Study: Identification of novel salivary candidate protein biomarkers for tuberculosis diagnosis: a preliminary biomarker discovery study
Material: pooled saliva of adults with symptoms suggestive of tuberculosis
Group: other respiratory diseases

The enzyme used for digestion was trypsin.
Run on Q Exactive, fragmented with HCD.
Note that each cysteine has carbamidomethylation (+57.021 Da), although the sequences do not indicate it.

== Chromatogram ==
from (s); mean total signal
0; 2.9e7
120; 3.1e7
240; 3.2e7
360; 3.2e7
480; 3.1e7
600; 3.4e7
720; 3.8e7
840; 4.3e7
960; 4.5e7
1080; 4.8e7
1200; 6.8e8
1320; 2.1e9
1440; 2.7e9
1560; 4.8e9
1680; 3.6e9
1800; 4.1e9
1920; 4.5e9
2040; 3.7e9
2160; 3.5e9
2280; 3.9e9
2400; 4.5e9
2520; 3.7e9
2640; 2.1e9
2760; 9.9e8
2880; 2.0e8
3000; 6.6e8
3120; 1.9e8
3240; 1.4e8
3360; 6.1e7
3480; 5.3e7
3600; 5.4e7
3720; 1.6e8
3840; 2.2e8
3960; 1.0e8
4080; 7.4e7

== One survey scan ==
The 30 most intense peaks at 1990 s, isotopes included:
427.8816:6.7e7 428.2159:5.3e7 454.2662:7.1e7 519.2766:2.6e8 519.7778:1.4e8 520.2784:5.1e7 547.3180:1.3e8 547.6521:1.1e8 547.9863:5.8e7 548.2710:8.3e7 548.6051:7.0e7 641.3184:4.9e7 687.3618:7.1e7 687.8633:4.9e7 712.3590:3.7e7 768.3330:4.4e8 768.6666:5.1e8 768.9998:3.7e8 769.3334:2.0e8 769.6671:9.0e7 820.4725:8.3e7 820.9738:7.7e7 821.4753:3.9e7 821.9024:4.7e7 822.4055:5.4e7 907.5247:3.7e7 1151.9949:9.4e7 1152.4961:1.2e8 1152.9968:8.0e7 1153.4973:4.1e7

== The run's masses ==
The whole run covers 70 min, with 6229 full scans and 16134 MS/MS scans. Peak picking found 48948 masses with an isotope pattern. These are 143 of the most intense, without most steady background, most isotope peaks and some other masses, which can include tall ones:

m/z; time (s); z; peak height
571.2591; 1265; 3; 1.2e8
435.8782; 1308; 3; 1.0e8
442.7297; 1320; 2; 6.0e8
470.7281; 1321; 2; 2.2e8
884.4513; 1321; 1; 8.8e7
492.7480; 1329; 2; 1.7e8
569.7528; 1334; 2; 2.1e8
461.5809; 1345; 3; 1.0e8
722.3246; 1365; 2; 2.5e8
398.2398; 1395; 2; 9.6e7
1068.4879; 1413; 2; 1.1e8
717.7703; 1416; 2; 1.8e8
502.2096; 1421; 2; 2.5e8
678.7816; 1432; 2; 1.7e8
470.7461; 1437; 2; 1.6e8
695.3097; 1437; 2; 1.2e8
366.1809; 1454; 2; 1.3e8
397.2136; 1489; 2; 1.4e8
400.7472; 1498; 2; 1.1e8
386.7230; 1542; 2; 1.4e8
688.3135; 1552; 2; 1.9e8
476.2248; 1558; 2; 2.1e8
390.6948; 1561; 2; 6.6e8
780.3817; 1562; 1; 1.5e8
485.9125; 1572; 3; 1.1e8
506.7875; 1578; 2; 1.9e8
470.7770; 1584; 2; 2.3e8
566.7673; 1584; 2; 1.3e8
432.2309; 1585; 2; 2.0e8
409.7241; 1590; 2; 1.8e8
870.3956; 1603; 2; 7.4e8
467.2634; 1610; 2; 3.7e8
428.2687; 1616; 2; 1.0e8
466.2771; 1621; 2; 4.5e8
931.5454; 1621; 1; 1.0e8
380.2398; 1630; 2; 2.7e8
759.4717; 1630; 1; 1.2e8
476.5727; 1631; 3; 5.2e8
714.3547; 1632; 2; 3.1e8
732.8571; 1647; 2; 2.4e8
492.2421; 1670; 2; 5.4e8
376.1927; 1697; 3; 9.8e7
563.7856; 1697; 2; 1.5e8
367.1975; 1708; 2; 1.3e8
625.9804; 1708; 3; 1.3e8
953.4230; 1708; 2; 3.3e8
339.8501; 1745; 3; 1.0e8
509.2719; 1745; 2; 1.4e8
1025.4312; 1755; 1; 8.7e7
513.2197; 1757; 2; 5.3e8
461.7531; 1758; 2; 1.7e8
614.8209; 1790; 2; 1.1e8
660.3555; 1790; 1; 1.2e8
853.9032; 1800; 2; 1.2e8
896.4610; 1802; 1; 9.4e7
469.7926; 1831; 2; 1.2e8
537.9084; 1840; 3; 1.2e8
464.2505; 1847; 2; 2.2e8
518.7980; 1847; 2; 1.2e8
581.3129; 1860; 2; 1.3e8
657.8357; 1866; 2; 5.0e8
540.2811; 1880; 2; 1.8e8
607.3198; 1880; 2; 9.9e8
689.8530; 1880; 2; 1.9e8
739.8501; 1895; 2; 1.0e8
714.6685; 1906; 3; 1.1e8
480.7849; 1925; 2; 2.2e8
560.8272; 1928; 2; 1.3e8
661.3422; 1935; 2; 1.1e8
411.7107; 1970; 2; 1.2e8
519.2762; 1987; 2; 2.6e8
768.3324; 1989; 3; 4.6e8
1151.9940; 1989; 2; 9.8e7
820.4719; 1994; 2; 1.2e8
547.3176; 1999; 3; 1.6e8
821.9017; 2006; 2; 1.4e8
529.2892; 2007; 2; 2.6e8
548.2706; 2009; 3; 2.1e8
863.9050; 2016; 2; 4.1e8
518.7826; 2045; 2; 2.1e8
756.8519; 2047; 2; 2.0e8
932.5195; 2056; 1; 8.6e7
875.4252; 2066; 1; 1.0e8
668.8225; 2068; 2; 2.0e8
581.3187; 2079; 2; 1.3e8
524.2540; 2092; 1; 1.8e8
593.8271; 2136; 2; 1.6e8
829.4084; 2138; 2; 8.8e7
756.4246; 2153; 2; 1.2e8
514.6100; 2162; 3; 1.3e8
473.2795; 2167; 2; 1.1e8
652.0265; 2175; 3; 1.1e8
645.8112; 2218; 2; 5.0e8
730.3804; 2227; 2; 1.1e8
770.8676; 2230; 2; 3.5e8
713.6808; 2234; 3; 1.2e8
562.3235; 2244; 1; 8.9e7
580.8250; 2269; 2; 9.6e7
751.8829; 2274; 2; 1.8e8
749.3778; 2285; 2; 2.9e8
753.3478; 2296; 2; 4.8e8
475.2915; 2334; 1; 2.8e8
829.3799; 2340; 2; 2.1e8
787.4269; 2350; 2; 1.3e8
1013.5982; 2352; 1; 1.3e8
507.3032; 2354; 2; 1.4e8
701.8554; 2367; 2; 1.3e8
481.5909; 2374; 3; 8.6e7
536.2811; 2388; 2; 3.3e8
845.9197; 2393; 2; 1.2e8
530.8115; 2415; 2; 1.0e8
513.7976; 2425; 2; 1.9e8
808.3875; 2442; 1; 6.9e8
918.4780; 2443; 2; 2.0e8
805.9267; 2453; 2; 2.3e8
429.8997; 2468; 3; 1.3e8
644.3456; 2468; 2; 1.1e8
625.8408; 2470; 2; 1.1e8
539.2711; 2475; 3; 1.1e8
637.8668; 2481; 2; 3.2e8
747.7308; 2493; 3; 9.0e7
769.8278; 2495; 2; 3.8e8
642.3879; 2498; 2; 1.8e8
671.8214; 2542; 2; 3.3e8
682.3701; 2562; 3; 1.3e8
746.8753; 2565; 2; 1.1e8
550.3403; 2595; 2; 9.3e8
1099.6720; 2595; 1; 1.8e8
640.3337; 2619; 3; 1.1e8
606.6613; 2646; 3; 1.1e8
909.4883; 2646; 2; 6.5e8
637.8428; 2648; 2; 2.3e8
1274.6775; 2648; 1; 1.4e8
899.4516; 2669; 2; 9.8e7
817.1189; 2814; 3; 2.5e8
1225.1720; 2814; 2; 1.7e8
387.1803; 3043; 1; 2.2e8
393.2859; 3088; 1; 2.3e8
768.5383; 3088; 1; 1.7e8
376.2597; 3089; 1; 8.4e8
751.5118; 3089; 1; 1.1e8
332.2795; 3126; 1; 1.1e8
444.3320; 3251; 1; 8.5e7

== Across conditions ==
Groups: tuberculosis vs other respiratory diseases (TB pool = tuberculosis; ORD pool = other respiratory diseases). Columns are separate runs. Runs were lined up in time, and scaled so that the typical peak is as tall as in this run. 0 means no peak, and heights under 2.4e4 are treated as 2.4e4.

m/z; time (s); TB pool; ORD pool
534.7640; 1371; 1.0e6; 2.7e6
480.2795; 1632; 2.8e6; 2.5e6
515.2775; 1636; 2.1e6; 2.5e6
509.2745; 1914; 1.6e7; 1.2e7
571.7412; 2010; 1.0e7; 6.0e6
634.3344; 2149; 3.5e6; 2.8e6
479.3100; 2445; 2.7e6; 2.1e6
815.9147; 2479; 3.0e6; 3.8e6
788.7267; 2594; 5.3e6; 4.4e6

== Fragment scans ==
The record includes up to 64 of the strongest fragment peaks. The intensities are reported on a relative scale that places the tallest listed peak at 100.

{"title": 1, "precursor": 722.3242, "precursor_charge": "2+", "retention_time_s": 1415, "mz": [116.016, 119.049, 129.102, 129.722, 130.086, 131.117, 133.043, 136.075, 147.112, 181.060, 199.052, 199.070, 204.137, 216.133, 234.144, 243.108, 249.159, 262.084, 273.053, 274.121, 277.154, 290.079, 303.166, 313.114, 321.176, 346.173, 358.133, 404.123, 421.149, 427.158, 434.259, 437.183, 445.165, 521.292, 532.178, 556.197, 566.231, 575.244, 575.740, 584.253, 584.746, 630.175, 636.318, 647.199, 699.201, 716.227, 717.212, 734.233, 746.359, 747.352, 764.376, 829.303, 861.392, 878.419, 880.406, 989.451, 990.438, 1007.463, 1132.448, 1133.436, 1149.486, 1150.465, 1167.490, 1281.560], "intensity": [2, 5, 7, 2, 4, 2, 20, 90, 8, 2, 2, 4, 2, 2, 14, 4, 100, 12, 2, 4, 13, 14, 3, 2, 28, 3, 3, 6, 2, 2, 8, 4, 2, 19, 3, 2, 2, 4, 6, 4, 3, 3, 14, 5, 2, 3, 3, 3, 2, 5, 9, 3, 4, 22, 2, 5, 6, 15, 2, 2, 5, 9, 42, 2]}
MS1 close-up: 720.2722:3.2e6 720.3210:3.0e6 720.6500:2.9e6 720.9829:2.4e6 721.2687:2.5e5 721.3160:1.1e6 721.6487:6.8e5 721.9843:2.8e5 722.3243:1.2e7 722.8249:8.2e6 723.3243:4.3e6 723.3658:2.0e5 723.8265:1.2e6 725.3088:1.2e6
Likeliest peptide: YICENQDSISSK
Estimated confidence: very strong
Fragment annotation:
| m/z | ion |
|---|---|
| 129.102 | y1-H2O |
| 130.086 | y1-NH3 |
| 133.043 | Imm-C(cam) |
| 136.075 | Imm-Y |
| 147.112 | y1 |
| 216.133 | y2-H2O |
| 234.144 | y2 |
| 243.108 | internal NQ |
| 249.159 | a2 |
| 262.084 | internal CE-CO |
| 274.121 | internal IC |
| 277.154 | b2 |
| 290.079 | internal CE |
| 303.166 | y3-H2O |
| 321.176 | y3 |
| 358.133 | internal NQD |
| 404.123 | internal CEN |
| 434.259 | y4 |
| 437.183 | b3 |
| 445.165 | internal NQDS |
| 521.292 | y5 |
| 532.178 | internal CENQ |
| 566.231 | b4 |
| 575.244 | y10-H2O(2+) |
| 575.740 | y10-NH3(2+) |
| 584.253 | y10(2+) |
| 636.318 | y6 |
| 746.359 | y7-H2O |
| 747.352 | y7-NH3 |
| 764.376 | y7 |
| 861.392 | y8-NH3 |
| 878.419 | y8 |
| 989.451 | y9-H2O |
| 990.438 | y9-NH3 |
| 1007.463 | y9 |
| 1149.486 | y10-H2O |
| 1150.465 | y10-NH3 |
| 1167.490 | y10 |

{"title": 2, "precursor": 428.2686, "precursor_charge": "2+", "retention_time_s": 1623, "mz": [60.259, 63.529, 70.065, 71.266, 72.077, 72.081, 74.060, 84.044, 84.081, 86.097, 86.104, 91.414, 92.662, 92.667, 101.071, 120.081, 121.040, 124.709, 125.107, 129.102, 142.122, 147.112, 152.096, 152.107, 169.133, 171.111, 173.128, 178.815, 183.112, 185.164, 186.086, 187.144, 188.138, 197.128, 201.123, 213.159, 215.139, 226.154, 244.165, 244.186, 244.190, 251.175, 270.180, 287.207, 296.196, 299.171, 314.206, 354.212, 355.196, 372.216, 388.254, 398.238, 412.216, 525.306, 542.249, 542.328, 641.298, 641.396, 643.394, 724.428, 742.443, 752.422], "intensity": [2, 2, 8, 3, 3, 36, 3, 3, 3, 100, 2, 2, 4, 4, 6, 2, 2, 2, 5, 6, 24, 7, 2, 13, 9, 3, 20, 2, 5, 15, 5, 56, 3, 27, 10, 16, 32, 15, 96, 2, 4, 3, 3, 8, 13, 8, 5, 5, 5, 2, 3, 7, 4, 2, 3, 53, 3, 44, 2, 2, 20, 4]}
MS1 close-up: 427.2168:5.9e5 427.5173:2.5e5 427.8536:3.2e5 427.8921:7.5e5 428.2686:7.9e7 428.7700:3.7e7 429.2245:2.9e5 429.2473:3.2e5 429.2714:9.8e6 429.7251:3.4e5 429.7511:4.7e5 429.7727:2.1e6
Likeliest peptide: ISLPNKAL
Estimated confidence: strong
Fragment annotation:
| m/z | ion |
|---|---|
| 70.065 | Imm-P |
| 84.081 | Imm-K-NH3 |
| 86.097 | Imm-L/I |
| 173.128 | a2 |
| 183.112 | b2-H2O |
| 201.123 | b2 |
| 296.196 | b3-H2O |
| 314.206 | b3 |
| 354.212 | b7-NH3(2+) |
| 412.216 | internal SLPN |
| 525.306 | b5 |
| 542.328 | y5 |
| 724.428 | b7 |
| 742.443 | y7 |

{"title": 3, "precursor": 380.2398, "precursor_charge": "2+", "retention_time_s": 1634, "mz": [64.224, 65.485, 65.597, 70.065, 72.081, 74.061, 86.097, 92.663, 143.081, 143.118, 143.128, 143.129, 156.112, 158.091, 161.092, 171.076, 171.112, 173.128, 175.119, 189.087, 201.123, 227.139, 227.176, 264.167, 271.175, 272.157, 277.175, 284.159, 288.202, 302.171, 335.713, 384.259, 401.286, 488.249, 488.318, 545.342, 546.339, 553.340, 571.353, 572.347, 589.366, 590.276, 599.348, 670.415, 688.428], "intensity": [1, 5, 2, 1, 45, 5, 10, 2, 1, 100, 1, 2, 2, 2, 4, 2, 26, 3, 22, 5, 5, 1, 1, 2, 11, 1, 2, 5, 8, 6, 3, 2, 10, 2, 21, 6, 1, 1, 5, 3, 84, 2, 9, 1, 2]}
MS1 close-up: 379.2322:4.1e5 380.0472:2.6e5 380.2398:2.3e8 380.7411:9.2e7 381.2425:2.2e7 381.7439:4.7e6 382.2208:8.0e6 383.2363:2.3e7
Likeliest peptide: AVTSILR
Estimated confidence: very strong
Fragment annotation:
| m/z | ion |
|---|---|
| 72.081 | Imm-V |
| 74.061 | Imm-T |
| 86.097 | Imm-L/I |
| 143.118 | a2 |
| 158.091 | y1-NH3 |
| 161.092 | internal TS-CO |
| 171.076 | internal TS-H2O |
| 171.112 | b2 |
| 173.128 | internal VT-CO |
| 175.119 | y1 |
| 189.087 | internal TS |
| 201.123 | internal VT |
| 227.176 | internal IL |
| 271.175 | y2-NH3 |
| 272.157 | b3 |
| 284.159 | internal TSI-H2O |
| 288.202 | y2 |
| 302.171 | internal TSI |
| 335.713 | y6-H2O(2+) |
| 384.259 | y3-NH3 |
| 401.286 | y3 |
| 488.318 | y4 |
| 571.353 | y5-H2O |
| 589.366 | y5 |
| 688.428 | y6 |

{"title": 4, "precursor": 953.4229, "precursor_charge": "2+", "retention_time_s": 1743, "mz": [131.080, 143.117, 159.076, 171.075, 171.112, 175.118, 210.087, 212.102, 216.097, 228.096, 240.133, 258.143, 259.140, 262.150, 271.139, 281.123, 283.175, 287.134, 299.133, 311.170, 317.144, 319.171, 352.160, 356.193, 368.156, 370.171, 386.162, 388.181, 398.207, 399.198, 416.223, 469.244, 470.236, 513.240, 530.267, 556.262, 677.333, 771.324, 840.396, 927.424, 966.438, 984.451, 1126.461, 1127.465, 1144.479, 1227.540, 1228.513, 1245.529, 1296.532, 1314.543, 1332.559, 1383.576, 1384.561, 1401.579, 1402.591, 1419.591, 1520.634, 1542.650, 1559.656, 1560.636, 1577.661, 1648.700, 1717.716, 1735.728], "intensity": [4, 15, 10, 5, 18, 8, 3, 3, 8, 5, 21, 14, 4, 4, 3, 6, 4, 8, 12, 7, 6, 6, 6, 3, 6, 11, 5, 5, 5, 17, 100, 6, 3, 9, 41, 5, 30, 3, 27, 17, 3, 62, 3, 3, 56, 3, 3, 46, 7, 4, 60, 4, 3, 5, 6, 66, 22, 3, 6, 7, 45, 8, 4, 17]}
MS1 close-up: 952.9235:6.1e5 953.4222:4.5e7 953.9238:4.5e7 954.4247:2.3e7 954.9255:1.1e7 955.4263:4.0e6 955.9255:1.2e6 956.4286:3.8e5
Likeliest peptide: AVSAGTSSTCGSYFNPGSR
Estimated confidence: very strong
Fragment annotation:
| m/z | ion |
|---|---|
| 131.080 | internal SA-CO |
| 143.117 | a2 |
| 159.076 | internal SA |
| 171.112 | b2 |
| 175.118 | y1 |
| 212.102 | internal NP |
| 216.097 | internal SAG |
| 240.133 | b3-H2O |
| 258.143 | b3 |
| 262.150 | y2 |
| 311.170 | b4-H2O |
| 317.144 | internal SAGT |
| 319.171 | y3 |
| 399.198 | y4-NH3 |
| 416.223 | y4 |
| 469.244 | b6-H2O |
| 513.240 | y5-NH3 |
| 530.267 | y5 |
| 677.333 | y6 |
| 840.396 | y7 |
| 927.424 | y8 |
| 966.438 | y9-H2O |
| 984.451 | y9 |
| 1126.461 | y10-H2O |
| 1127.465 | y10-H2O 13C |
| 1144.479 | y10 |
| 1245.529 | y11 |
| 1314.543 | y12-H2O |
| 1332.559 | y12 |
| 1401.579 | y13-H2O |
| 1402.591 | y13-H2O 13C |
| 1419.591 | y13 |
| 1520.634 | y14 |
| 1559.656 | y15-H2O |
| 1560.636 | y15-NH3 |
| 1577.661 | y15 |
| 1648.700 | y16 |
| 1717.716 | y17-H2O |
| 1735.728 | y17 |

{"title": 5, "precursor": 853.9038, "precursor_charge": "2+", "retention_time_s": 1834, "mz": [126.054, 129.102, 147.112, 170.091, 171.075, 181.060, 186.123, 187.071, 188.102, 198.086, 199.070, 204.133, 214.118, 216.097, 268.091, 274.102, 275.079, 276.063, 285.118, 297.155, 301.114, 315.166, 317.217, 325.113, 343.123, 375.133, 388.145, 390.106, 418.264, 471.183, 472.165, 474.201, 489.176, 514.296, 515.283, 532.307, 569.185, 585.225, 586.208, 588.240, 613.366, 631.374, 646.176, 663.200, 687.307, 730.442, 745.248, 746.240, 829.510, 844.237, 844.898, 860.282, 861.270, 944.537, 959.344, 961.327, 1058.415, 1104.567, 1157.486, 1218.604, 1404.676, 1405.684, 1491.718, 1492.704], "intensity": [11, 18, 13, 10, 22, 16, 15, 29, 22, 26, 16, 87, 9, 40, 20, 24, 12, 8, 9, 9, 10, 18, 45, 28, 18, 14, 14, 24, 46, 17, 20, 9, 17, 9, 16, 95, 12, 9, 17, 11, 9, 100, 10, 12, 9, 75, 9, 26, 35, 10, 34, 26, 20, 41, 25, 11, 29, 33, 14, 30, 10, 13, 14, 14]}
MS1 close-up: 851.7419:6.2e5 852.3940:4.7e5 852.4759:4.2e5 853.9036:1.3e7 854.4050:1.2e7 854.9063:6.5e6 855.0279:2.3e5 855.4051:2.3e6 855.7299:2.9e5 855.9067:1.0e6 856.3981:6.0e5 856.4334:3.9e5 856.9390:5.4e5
Likeliest peptide: QSSGENCDVVVNTLGK
Estimated confidence: very strong
Fragment annotation:
| m/z | ion |
|---|---|
| 129.102 | y1-H2O |
| 147.112 | y1 |
| 186.123 | y2-H2O |
| 187.071 | internal GE |
| 188.102 | a2 |
| 198.086 | b2-H2O |
| 199.070 | b2-NH3 |
| 204.133 | y2 |
| 214.118 | internal VN |
| 216.097 | b2 |
| 274.102 | internal SGE |
| 275.079 | internal NC |
| 276.063 | internal CD |
| 285.118 | b3-H2O |
| 297.155 | internal VNT-H2O |
| 301.114 | internal GEN |
| 315.166 | internal VNT |
| 317.217 | y3 |
| 343.123 | b4-NH3 |
| 375.133 | internal CDV |
| 388.145 | internal SGEN |
| 390.106 | internal NCD |
| 418.264 | y4 |
| 471.183 | b5-H2O |
| 472.165 | b5-NH3 |
| 474.201 | internal CDVV |
| 489.176 | internal NCDV |
| 514.296 | y5-H2O |
| 515.283 | y5-NH3 |
| 532.307 | y5 |
| 585.225 | b6-H2O |
| 586.208 | b6-NH3 |
| 613.366 | y6-H2O |
| 631.374 | y6 |
| 730.442 | y7 |
| 745.248 | b7-H2O |
| 746.240 | b7-NH3 |
| 829.510 | y8 |
| 844.898 | parent-H2O(2+) |
| 860.282 | b8-H2O |
| 861.270 | b8-NH3 |
| 944.537 | y9 |
| 959.344 | b9-H2O |
| 1058.415 | b10-H2O |
| 1104.567 | y10 |
| 1157.486 | b11-H2O |
| 1218.604 | y11 |
| 1404.676 | y13 |
| 1405.684 | y13 13C |

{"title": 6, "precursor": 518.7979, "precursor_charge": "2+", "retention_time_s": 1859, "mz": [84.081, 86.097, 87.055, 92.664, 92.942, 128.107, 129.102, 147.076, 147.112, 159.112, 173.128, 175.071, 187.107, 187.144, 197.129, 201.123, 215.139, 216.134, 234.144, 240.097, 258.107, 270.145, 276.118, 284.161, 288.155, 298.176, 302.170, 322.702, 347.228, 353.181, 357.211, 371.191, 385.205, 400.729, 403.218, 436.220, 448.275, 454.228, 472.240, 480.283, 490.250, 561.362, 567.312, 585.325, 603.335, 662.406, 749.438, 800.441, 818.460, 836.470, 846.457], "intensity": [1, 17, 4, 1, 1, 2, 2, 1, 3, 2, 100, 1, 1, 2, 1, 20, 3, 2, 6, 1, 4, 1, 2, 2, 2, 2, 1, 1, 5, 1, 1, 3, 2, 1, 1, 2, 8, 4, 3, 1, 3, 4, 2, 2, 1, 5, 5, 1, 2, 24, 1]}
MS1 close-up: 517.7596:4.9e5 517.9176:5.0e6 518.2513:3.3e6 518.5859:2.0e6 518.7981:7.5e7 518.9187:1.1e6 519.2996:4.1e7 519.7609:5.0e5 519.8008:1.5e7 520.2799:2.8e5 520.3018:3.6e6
Likeliest peptide: SLSSTLTLSK
Estimated confidence: very strong
Fragment annotation:
| m/z | ion |
|---|---|
| 84.081 | Imm-K-NH3 |
| 86.097 | Imm-L/I |
| 129.102 | y1-H2O |
| 147.076 | internal SS-CO |
| 147.112 | y1 |
| 173.128 | a2 |
| 175.071 | internal SS |
| 187.144 | internal TL-CO |
| 197.129 | internal TL-H2O |
| 201.123 | b2 |
| 215.139 | internal TL |
| 216.134 | y2-H2O |
| 234.144 | y2 |
| 258.107 | internal SST-H2O |
| 270.145 | b3-H2O |
| 276.118 | internal SST |
| 284.161 | internal STL-H2O |
| 288.155 | b3 |
| 302.170 | internal STL |
| 322.702 | y6-H2O(2+) |
| 347.228 | y3 |
| 403.218 | internal STLT |
| 448.275 | y4 |
| 561.362 | y5 |
| 662.406 | y6 |
| 749.438 | y7 |
| 818.460 | y8-H2O |
| 836.470 | y8 |

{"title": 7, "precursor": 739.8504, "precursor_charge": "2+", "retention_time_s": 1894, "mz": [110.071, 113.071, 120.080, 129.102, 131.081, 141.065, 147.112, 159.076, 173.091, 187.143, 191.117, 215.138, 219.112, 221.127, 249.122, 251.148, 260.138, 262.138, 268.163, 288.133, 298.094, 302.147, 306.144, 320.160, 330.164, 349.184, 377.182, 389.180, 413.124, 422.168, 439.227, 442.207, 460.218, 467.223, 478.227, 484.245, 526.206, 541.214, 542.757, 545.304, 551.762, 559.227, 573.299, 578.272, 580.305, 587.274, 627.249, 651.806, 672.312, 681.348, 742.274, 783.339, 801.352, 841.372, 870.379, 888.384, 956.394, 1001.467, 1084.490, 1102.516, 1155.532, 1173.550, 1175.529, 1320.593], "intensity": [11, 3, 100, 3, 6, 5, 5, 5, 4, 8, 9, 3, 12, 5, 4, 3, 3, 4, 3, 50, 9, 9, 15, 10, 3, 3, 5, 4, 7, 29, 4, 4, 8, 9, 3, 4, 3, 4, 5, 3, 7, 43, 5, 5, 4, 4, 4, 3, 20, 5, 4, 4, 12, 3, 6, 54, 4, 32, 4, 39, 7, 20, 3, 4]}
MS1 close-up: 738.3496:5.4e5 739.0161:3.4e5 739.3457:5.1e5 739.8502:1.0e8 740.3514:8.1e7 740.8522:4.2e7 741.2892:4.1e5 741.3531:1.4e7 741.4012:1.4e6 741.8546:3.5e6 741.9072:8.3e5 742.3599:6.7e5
Likeliest peptide: GTFATLSELHCDK
Estimated confidence: very strong
Fragment annotation:
| m/z | ion |
|---|---|
| 110.071 | Imm-H |
| 120.080 | Imm-F |
| 129.102 | y1-H2O |
| 131.081 | a2 |
| 141.065 | b2-H2O |
| 147.112 | y1 |
| 159.076 | b2 |
| 173.091 | internal AT |
| 187.143 | internal TL-CO |
| 191.117 | internal FA-CO |
| 215.138 | internal TL |
| 219.112 | internal FA |
| 221.127 | internal TF-CO |
| 249.122 | internal TF |
| 251.148 | internal LH |
| 262.138 | y2 |
| 288.133 | b3-H2O |
| 298.094 | internal HC |
| 302.147 | internal TFA-H2O |
| 306.144 | b3 |
| 320.160 | internal TFA |
| 330.164 | internal LSE |
| 349.184 | a4 |
| 377.182 | b4 |
| 413.124 | internal HCD |
| 422.168 | y3 |
| 460.218 | b5-H2O |
| 467.223 | internal SELH |
| 478.227 | b5 |
| 526.206 | internal LHCD |
| 541.214 | y4-H2O |
| 542.757 | y9-H2O(2+) |
| 551.762 | y9(2+) |
| 559.227 | y4 |
| 573.299 | b6-H2O |
| 578.272 | y10-H2O(2+) |
| 587.274 | y10(2+) |
| 651.806 | y11-H2O(2+) |
| 672.312 | y5 |
| 783.339 | y6-H2O |
| 801.352 | y6 |
| 870.379 | y7-H2O |
| 888.384 | y7 |
| 1001.467 | y8 |
| 1102.516 | y9 |
| 1155.532 | y10-H2O |
| 1173.550 | y10 |

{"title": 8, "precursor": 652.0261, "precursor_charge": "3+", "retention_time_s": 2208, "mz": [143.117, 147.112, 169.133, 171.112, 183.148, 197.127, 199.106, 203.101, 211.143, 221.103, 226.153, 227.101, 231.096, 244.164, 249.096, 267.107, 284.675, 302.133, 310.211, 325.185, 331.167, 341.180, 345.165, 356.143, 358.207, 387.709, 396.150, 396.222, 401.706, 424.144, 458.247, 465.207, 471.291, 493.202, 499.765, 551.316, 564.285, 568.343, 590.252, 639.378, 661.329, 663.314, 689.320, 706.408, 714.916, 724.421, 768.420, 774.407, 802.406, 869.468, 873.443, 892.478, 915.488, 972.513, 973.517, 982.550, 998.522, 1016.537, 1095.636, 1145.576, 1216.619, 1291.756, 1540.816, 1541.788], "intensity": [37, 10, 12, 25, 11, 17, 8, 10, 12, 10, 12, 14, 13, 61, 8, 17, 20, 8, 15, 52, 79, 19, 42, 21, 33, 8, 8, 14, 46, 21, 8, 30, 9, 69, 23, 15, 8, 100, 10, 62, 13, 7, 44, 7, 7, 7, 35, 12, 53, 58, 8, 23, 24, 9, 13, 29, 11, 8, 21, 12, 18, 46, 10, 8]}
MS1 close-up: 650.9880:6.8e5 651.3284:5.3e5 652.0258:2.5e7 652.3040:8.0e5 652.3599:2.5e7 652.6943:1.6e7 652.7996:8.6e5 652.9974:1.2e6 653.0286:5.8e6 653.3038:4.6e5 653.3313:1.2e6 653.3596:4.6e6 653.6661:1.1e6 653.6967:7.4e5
Likeliest peptide: VAPEEHPVLLTEAPLNPK
Estimated confidence: very strong
Fragment annotation:
| m/z | ion |
|---|---|
| 143.117 | a2 |
| 147.112 | y1 |
| 169.133 | internal PV-CO |
| 171.112 | b2 |
| 183.148 | internal PL-CO |
| 197.127 | internal PV |
| 199.106 | internal PE-CO |
| 203.101 | internal TE-CO |
| 211.143 | internal PL |
| 226.153 | y2-H2O |
| 227.101 | internal PE |
| 231.096 | internal TE |
| 244.164 | y2 |
| 249.096 | internal EH-H2O |
| 267.107 | internal EH |
| 284.675 | y5(2+) |
| 302.133 | internal TEA |
| 310.211 | internal PVL |
| 325.185 | internal PLN |
| 341.180 | y3-NH3 |
| 356.143 | internal PEE |
| 358.207 | y3 |
| 396.150 | internal EEH |
| 396.222 | internal APLN |
| 471.291 | y4 |
| 493.202 | internal PEEH |
| 551.316 | y5-NH3 |
| 568.343 | y5 |
| 590.252 | internal PEEHP |
| 639.378 | y6 |
| 689.320 | internal PEEHPV |
| 714.916 | y13(2+) |
| 768.420 | y7 |
| 869.468 | y8 |
| 892.478 | y16(2+) |
| 972.513 | b9 |
| 982.550 | y9 |
| 1095.636 | y10 |
| 1291.756 | y12 |

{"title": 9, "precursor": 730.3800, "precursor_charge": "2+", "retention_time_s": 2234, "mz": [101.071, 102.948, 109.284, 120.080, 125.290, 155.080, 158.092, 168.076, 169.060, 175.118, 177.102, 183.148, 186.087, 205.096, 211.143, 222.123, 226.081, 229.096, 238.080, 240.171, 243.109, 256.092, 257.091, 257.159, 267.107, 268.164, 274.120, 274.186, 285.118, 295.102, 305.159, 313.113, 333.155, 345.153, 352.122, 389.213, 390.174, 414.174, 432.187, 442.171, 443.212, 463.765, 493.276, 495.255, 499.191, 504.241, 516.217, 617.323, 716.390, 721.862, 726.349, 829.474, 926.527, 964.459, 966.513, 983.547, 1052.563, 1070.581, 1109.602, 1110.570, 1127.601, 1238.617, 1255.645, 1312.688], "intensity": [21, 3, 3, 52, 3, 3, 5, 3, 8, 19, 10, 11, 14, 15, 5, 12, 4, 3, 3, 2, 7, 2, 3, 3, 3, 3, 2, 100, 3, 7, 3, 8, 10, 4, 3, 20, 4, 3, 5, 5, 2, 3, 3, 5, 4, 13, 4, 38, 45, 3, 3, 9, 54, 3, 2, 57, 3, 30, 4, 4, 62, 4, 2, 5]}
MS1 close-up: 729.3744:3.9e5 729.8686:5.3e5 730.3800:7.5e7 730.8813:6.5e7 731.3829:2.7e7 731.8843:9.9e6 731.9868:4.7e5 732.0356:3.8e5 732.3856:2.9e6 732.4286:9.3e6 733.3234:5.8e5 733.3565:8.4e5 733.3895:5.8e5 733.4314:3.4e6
Likeliest peptide: FGQGSGPIVLDDVR
Estimated confidence: very strong
Fragment annotation:
| m/z | ion |
|---|---|
| 101.071 | Imm-Q |
| 120.080 | Imm-F |
| 155.080 | internal GP |
| 158.092 | y1-NH3 |
| 175.118 | y1 |
| 177.102 | a2 |
| 183.148 | internal PI-CO |
| 186.087 | internal GQ |
| 205.096 | b2 |
| 211.143 | internal PI |
| 243.109 | internal GQG |
| 257.159 | y2-NH3 |
| 268.164 | internal GPI |
| 274.186 | y2 |
| 305.159 | a3 |
| 333.155 | b3 |
| 389.213 | y3 |
| 390.174 | b4 |
| 443.212 | internal VLDD |
| 463.765 | y8(2+) |
| 504.241 | y4 |
| 516.217 | b6-H2O |
| 617.323 | y5 |
| 716.390 | y6 |
| 721.862 | parent-NH3(2+) |
| 726.349 | b8-H2O |
| 829.474 | y7 |
| 926.527 | y8 |
| 966.513 | y9-NH3 |
| 983.547 | y9 |
| 1052.563 | y10-H2O |
| 1070.581 | y10 |
| 1110.570 | y11-NH3 |
| 1127.601 | y11 |
| 1312.688 | y13 |

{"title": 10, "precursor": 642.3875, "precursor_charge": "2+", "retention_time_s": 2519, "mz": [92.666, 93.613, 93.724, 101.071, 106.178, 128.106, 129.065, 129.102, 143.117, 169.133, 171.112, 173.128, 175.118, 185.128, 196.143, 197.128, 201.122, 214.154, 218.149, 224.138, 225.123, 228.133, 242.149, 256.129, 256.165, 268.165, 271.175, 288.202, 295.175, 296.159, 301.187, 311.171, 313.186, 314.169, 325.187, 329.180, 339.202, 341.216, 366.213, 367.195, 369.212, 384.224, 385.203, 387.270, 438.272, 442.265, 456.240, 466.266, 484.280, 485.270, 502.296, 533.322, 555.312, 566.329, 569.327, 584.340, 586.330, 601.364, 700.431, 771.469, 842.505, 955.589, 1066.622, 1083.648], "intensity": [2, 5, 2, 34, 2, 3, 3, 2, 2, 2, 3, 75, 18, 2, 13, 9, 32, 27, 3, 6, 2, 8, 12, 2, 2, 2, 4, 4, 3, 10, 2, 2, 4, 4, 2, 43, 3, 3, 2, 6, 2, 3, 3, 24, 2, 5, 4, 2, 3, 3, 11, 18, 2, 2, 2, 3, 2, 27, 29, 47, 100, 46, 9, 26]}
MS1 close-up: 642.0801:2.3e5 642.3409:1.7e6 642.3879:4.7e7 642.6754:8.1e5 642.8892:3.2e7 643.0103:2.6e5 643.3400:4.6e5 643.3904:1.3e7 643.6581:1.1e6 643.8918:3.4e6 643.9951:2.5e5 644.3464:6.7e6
Likeliest peptide: TVQIAAVVDVIR
Estimated confidence: very strong
Fragment annotation:
| m/z | ion |
|---|---|
| 101.071 | Imm-Q |
| 143.117 | internal AV-CO |
| 171.112 | internal AV |
| 173.128 | a2 |
| 175.118 | y1 |
| 185.128 | internal IA |
| 201.122 | b2 |
| 214.154 | internal QI-CO |
| 228.133 | internal VQ |
| 242.149 | internal QI |
| 256.165 | internal IAA |
| 271.175 | y2-NH3 |
| 288.202 | y2 |
| 301.187 | a3 |
| 311.171 | b3-H2O |
| 313.186 | internal QIA |
| 314.169 | internal VVD |
| 329.180 | b3 |
| 341.216 | internal VQI |
| 384.224 | internal QIAA |
| 387.270 | y3 |
| 442.265 | b4 |
| 484.280 | y4-H2O |
| 485.270 | y4-NH3 |
| 502.296 | y4 |
| 533.322 | y10-H2O(2+) |
| 566.329 | b6-H2O |
| 584.340 | b6 |
| 601.364 | y5 |
| 700.431 | y6 |
| 771.469 | y7 |
| 842.505 | y8 |
| 955.589 | y9 |
| 1066.622 | y10-NH3 |
| 1083.648 | y10 |

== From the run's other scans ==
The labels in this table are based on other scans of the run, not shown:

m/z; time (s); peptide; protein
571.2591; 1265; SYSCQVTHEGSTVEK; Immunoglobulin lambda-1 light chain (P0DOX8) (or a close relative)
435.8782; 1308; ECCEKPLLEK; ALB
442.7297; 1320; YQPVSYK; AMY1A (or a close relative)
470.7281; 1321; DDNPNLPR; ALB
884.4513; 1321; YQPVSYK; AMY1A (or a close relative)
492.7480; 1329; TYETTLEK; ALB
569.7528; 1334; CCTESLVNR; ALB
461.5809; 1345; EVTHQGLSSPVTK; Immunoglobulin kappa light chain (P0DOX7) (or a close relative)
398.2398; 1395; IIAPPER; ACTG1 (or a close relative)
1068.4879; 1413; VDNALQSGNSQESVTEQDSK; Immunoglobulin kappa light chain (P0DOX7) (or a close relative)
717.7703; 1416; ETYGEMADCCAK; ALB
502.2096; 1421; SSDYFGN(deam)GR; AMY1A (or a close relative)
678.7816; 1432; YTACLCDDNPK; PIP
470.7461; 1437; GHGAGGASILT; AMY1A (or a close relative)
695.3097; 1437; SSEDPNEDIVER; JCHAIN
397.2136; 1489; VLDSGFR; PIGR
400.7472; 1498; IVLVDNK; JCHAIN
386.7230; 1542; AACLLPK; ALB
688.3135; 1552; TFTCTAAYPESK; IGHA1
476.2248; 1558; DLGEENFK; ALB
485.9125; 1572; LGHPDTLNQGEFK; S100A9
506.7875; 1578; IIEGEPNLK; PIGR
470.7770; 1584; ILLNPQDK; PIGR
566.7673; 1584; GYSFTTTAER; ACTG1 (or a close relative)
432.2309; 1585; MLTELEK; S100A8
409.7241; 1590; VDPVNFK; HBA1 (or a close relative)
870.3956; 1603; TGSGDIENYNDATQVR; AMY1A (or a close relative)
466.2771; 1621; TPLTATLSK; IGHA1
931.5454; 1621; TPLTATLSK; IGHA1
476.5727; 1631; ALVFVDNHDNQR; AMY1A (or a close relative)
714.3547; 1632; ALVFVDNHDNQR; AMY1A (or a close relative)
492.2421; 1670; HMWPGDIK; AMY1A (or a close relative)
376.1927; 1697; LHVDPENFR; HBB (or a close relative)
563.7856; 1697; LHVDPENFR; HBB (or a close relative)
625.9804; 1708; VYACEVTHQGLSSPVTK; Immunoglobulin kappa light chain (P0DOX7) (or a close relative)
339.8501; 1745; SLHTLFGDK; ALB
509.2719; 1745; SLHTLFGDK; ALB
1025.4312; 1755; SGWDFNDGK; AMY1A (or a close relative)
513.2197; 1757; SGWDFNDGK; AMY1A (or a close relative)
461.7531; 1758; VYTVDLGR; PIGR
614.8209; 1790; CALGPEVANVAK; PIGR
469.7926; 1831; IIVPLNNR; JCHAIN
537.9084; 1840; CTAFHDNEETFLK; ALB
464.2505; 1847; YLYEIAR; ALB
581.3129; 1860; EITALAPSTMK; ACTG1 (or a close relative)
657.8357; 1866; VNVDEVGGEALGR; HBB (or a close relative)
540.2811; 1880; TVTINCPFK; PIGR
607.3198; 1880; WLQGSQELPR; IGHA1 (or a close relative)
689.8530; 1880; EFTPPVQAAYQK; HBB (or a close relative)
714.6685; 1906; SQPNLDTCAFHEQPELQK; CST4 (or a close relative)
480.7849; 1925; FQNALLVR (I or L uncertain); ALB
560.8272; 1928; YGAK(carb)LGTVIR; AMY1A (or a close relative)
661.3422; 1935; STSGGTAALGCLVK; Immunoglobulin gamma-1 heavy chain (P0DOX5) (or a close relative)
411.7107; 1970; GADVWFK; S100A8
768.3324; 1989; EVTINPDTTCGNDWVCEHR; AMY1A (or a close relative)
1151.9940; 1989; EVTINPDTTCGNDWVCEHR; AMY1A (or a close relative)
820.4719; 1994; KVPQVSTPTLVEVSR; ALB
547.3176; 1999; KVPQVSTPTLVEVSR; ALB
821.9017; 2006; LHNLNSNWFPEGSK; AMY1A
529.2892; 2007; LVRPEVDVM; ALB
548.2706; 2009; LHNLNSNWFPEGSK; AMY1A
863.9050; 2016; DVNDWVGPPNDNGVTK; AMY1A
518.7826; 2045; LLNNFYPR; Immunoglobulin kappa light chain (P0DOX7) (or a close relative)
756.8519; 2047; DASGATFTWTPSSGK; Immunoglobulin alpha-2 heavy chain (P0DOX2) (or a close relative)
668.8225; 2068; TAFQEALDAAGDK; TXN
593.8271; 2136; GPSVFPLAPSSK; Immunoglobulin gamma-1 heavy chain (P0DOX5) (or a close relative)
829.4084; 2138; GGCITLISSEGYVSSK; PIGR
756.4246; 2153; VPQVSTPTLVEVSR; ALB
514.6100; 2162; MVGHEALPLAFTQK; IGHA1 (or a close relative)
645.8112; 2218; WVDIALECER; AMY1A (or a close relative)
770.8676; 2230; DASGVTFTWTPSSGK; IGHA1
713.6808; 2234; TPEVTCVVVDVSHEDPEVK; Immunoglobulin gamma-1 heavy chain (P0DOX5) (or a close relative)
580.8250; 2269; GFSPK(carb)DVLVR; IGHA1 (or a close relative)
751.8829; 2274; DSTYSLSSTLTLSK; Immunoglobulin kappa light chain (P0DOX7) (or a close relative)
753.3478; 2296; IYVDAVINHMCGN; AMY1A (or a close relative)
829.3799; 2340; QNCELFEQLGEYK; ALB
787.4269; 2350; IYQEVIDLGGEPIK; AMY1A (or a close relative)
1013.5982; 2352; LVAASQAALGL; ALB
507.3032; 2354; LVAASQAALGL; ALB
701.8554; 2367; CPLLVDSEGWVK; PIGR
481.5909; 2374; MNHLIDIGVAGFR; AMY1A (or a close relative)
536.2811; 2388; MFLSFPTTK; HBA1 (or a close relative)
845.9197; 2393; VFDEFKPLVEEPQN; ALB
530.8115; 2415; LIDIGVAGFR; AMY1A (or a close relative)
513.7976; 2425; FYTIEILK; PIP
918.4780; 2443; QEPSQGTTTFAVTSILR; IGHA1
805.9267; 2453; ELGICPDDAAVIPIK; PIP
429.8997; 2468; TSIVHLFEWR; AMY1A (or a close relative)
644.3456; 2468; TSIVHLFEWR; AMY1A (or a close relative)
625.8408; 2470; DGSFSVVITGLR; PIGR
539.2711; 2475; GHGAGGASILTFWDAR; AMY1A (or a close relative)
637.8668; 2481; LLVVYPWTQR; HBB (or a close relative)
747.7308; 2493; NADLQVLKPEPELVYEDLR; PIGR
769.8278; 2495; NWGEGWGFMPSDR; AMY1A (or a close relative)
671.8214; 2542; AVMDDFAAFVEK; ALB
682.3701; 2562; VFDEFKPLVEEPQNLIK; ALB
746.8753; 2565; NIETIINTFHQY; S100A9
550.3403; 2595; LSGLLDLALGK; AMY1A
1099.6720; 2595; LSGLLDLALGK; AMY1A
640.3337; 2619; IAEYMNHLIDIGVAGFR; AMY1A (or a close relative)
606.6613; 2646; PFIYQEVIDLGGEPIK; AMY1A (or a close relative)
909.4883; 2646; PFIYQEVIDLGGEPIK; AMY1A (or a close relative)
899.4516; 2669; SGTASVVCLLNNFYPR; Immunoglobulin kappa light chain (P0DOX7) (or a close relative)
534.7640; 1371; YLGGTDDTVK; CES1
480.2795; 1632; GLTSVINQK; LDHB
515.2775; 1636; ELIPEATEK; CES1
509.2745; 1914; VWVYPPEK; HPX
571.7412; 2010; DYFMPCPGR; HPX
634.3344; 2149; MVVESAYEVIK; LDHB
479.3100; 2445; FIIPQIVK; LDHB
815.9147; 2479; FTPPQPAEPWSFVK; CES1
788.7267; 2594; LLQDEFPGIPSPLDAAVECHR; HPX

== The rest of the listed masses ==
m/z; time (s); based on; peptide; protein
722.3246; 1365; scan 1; YICENQDSISSK; ALB
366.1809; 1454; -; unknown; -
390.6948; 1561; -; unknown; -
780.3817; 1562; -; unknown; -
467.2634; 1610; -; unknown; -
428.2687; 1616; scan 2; ISLPNKAL; ANKRD30B
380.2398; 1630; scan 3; AVTSILR; IGHA1 (or a close relative)
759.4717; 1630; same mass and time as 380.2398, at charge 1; AVTSILR; IGHA1 (or a close relative)
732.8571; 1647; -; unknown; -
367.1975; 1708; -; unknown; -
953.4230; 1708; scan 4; AVSAGTSSTCGSYFNPGSR; AMY1A (or a close relative)
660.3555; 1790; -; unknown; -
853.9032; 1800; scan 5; QSSGENCDVVVNTLGK; PIGR
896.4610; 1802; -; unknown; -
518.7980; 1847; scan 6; SLSSTLTLSK; Immunoglobulin kappa light chain (P0DOX7) (or a close relative)
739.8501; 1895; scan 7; GTFATLSELHCDK; HBB (or a close relative)
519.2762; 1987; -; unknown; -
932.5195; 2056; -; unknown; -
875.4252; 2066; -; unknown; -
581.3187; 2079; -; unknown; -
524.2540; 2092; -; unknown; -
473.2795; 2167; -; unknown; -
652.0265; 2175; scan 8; VAPEEHPVLLTEAPLNPK; ACTG1 (or a close relative)
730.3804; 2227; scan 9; FGQGSGPIVLDDVR; DMBT1
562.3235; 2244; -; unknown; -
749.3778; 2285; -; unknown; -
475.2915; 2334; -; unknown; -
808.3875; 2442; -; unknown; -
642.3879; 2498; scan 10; TVQIAAVVDVIR; PIP
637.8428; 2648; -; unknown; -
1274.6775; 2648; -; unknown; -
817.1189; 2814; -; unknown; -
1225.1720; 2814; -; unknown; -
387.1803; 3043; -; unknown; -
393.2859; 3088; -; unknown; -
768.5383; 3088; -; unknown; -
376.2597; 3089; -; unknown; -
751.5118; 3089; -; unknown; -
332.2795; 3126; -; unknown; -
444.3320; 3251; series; likely a PEG-type polymer or detergent, one of a series 44.026 Da apart in neutral mass; -

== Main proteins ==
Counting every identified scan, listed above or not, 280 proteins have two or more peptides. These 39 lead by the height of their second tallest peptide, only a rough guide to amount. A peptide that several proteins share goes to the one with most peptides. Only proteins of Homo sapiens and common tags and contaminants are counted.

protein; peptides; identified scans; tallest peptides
Alpha-amylase 1A (AMY1A, P0DUB6); 113; 590; 9.3e8 7.4e8 6.5e8
Immunoglobulin heavy constant alpha 1 (IGHA1, P01876); 54; 173; 9.9e8 4.5e8 3.9e8
Albumin (ALB, P02768); 113; 415; 5.3e8 3.3e8 2.6e8
Hemoglobin subunit beta (HBB, P68871); 24; 111; 5.0e8 3.2e8 2.5e8
Protein S100-A8 (S100A8, P05109); 7; 28; 3.6e8 2.0e8 1.2e8
Polymeric immunoglobulin receptor (PIGR, P01833); 68; 197; 2.3e8 1.9e8 1.8e8
Hemoglobin subunit alpha (HBA1, P69905); 20; 86; 3.3e8 1.9e8 1.8e8
Prolactin-inducible protein (PIP, P12273); 23; 60; 2.3e8 1.9e8 1.8e8
Immunoglobulin kappa light chain (P0DOX7); 29; 106; 2.1e8 1.8e8 1.8e8
Actin, cytoplasmic 2 (ACTG1, P63261); 37; 109; 1.3e8 1.3e8 1.2e8
Immunoglobulin gamma-1 heavy chain (P0DOX5); 31; 98; 1.6e8 1.2e8 1.1e8
Immunoglobulin J chain (JCHAIN, P01591); 10; 26; 1.2e8 1.2e8 1.1e8
Protein S100-A9 (S100A9, P06702); 14; 37; 1.1e8 1.1e8 8.0e7
Immunoglobulin lambda-1 light chain (P0DOX8) (or a close relative); 15; 40; 1.2e8 8.3e7 6.5e7
Mucin-5B (MUC5B, Q9HC84); 75; 139; 7.7e7 7.3e7 6.3e7
14-3-3 protein sigma (SFN, P31947); 20; 54; 7.5e7 7.1e7 6.4e7
Zinc-alpha-2-glycoprotein (AZGP1, P25311); 26; 58; 7.2e7 7.0e7 4.7e7
Cystatin-S (CST4, P01036); 16; 51; 1.1e8 6.5e7 5.3e7
Carbonic anhydrase 6 (CA6, P23280); 16; 41; 7.8e7 5.9e7 2.7e7
Alpha-enolase (ENO1, P06733); 26; 57; 5.7e7 4.5e7 4.3e7
Glutathione S-transferase P (GSTP1, P09211); 17; 36; 4.9e7 4.2e7 3.5e7
Fatty acid-binding protein 5 (FABP5, Q01469); 11; 30; 4.5e7 4.2e7 3.1e7
Interleukin-1 receptor antagonist protein (IL1RN, P18510); 8; 24; 5.0e7 3.7e7 3.3e7
Small proline-rich protein 3 (SPRR3, Q9UBC9); 10; 20; 4.0e7 3.5e7 3.2e7
Thioredoxin (TXN, P10599); 12; 24; 2.0e8 3.4e7 1.4e7
Protein LEG1 homolog (LEG1, Q6P5S2); 15; 23; 4.6e7 3.4e7 3.2e7
Cystatin-SN (CST1, P01037); 8; 17; 4.3e7 3.4e7 2.5e7
Haptoglobin (HP, P00738); 16; 30; 3.3e7 3.3e7 2.1e7
14-3-3 protein zeta/delta (YWHAZ, P63104); 14; 24; 7.1e7 3.3e7 3.2e7
Scavenger receptor cysteine-rich domain-containing protein DMBT1 (DMBT1, Q9UGM3); 16; 25; 1.1e8 3.1e7 2.4e7
Cystatin-B (CSTB, P04080); 15; 41; 5.5e7 3.0e7 2.8e7
BPI fold-containing family A member 2 (BPIFA2, Q96DR5); 13; 27; 3.6e7 3.0e7 2.5e7
Glyceraldehyde-3-phosphate dehydrogenase (GAPDH, P04406); 18; 41; 3.0e7 2.8e7 2.3e7
Immunoglobulin heavy constant gamma 2 (IGHG2, P01859); 8; 13; 4.1e7 2.7e7 5.0e6
Cystatin-SA (CST2, P09228); 8; 11; 2.8e7 2.6e7 1.8e7
Alpha-2-macroglobulin-like protein 1 (A2ML1, A8K2U0); 56; 101; 2.5e7 2.5e7 2.5e7
Lactotransferrin (LTF, P02788); 46; 72; 2.8e7 2.5e7 2.4e7
Heat shock cognate 71 kDa protein (HSPA8, P11142); 18; 33; 3.1e7 2.5e7 1.1e7
Cystatin-D (CST5, P28325); 10; 17; 2.8e7 2.5e7 2.3e7

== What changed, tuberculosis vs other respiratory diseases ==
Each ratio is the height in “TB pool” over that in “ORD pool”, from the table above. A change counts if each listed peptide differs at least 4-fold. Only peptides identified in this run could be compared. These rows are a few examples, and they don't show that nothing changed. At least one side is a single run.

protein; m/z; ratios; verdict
Hemopexin (HPX, P02790); 509.2745, 571.7412, 788.7267; 1.3, 1.7, 1.2; not clearly different
L-lactate dehydrogenase B chain (LDHB, P07195); 634.3344, 480.2795, 479.3100; 1.2, 1.1, 1.3; not clearly different
Liver carboxylesterase 1 (CES1, P23141); 815.9147, 534.7640, 515.2775; 0.79, 0.37, 0.84; not clearly different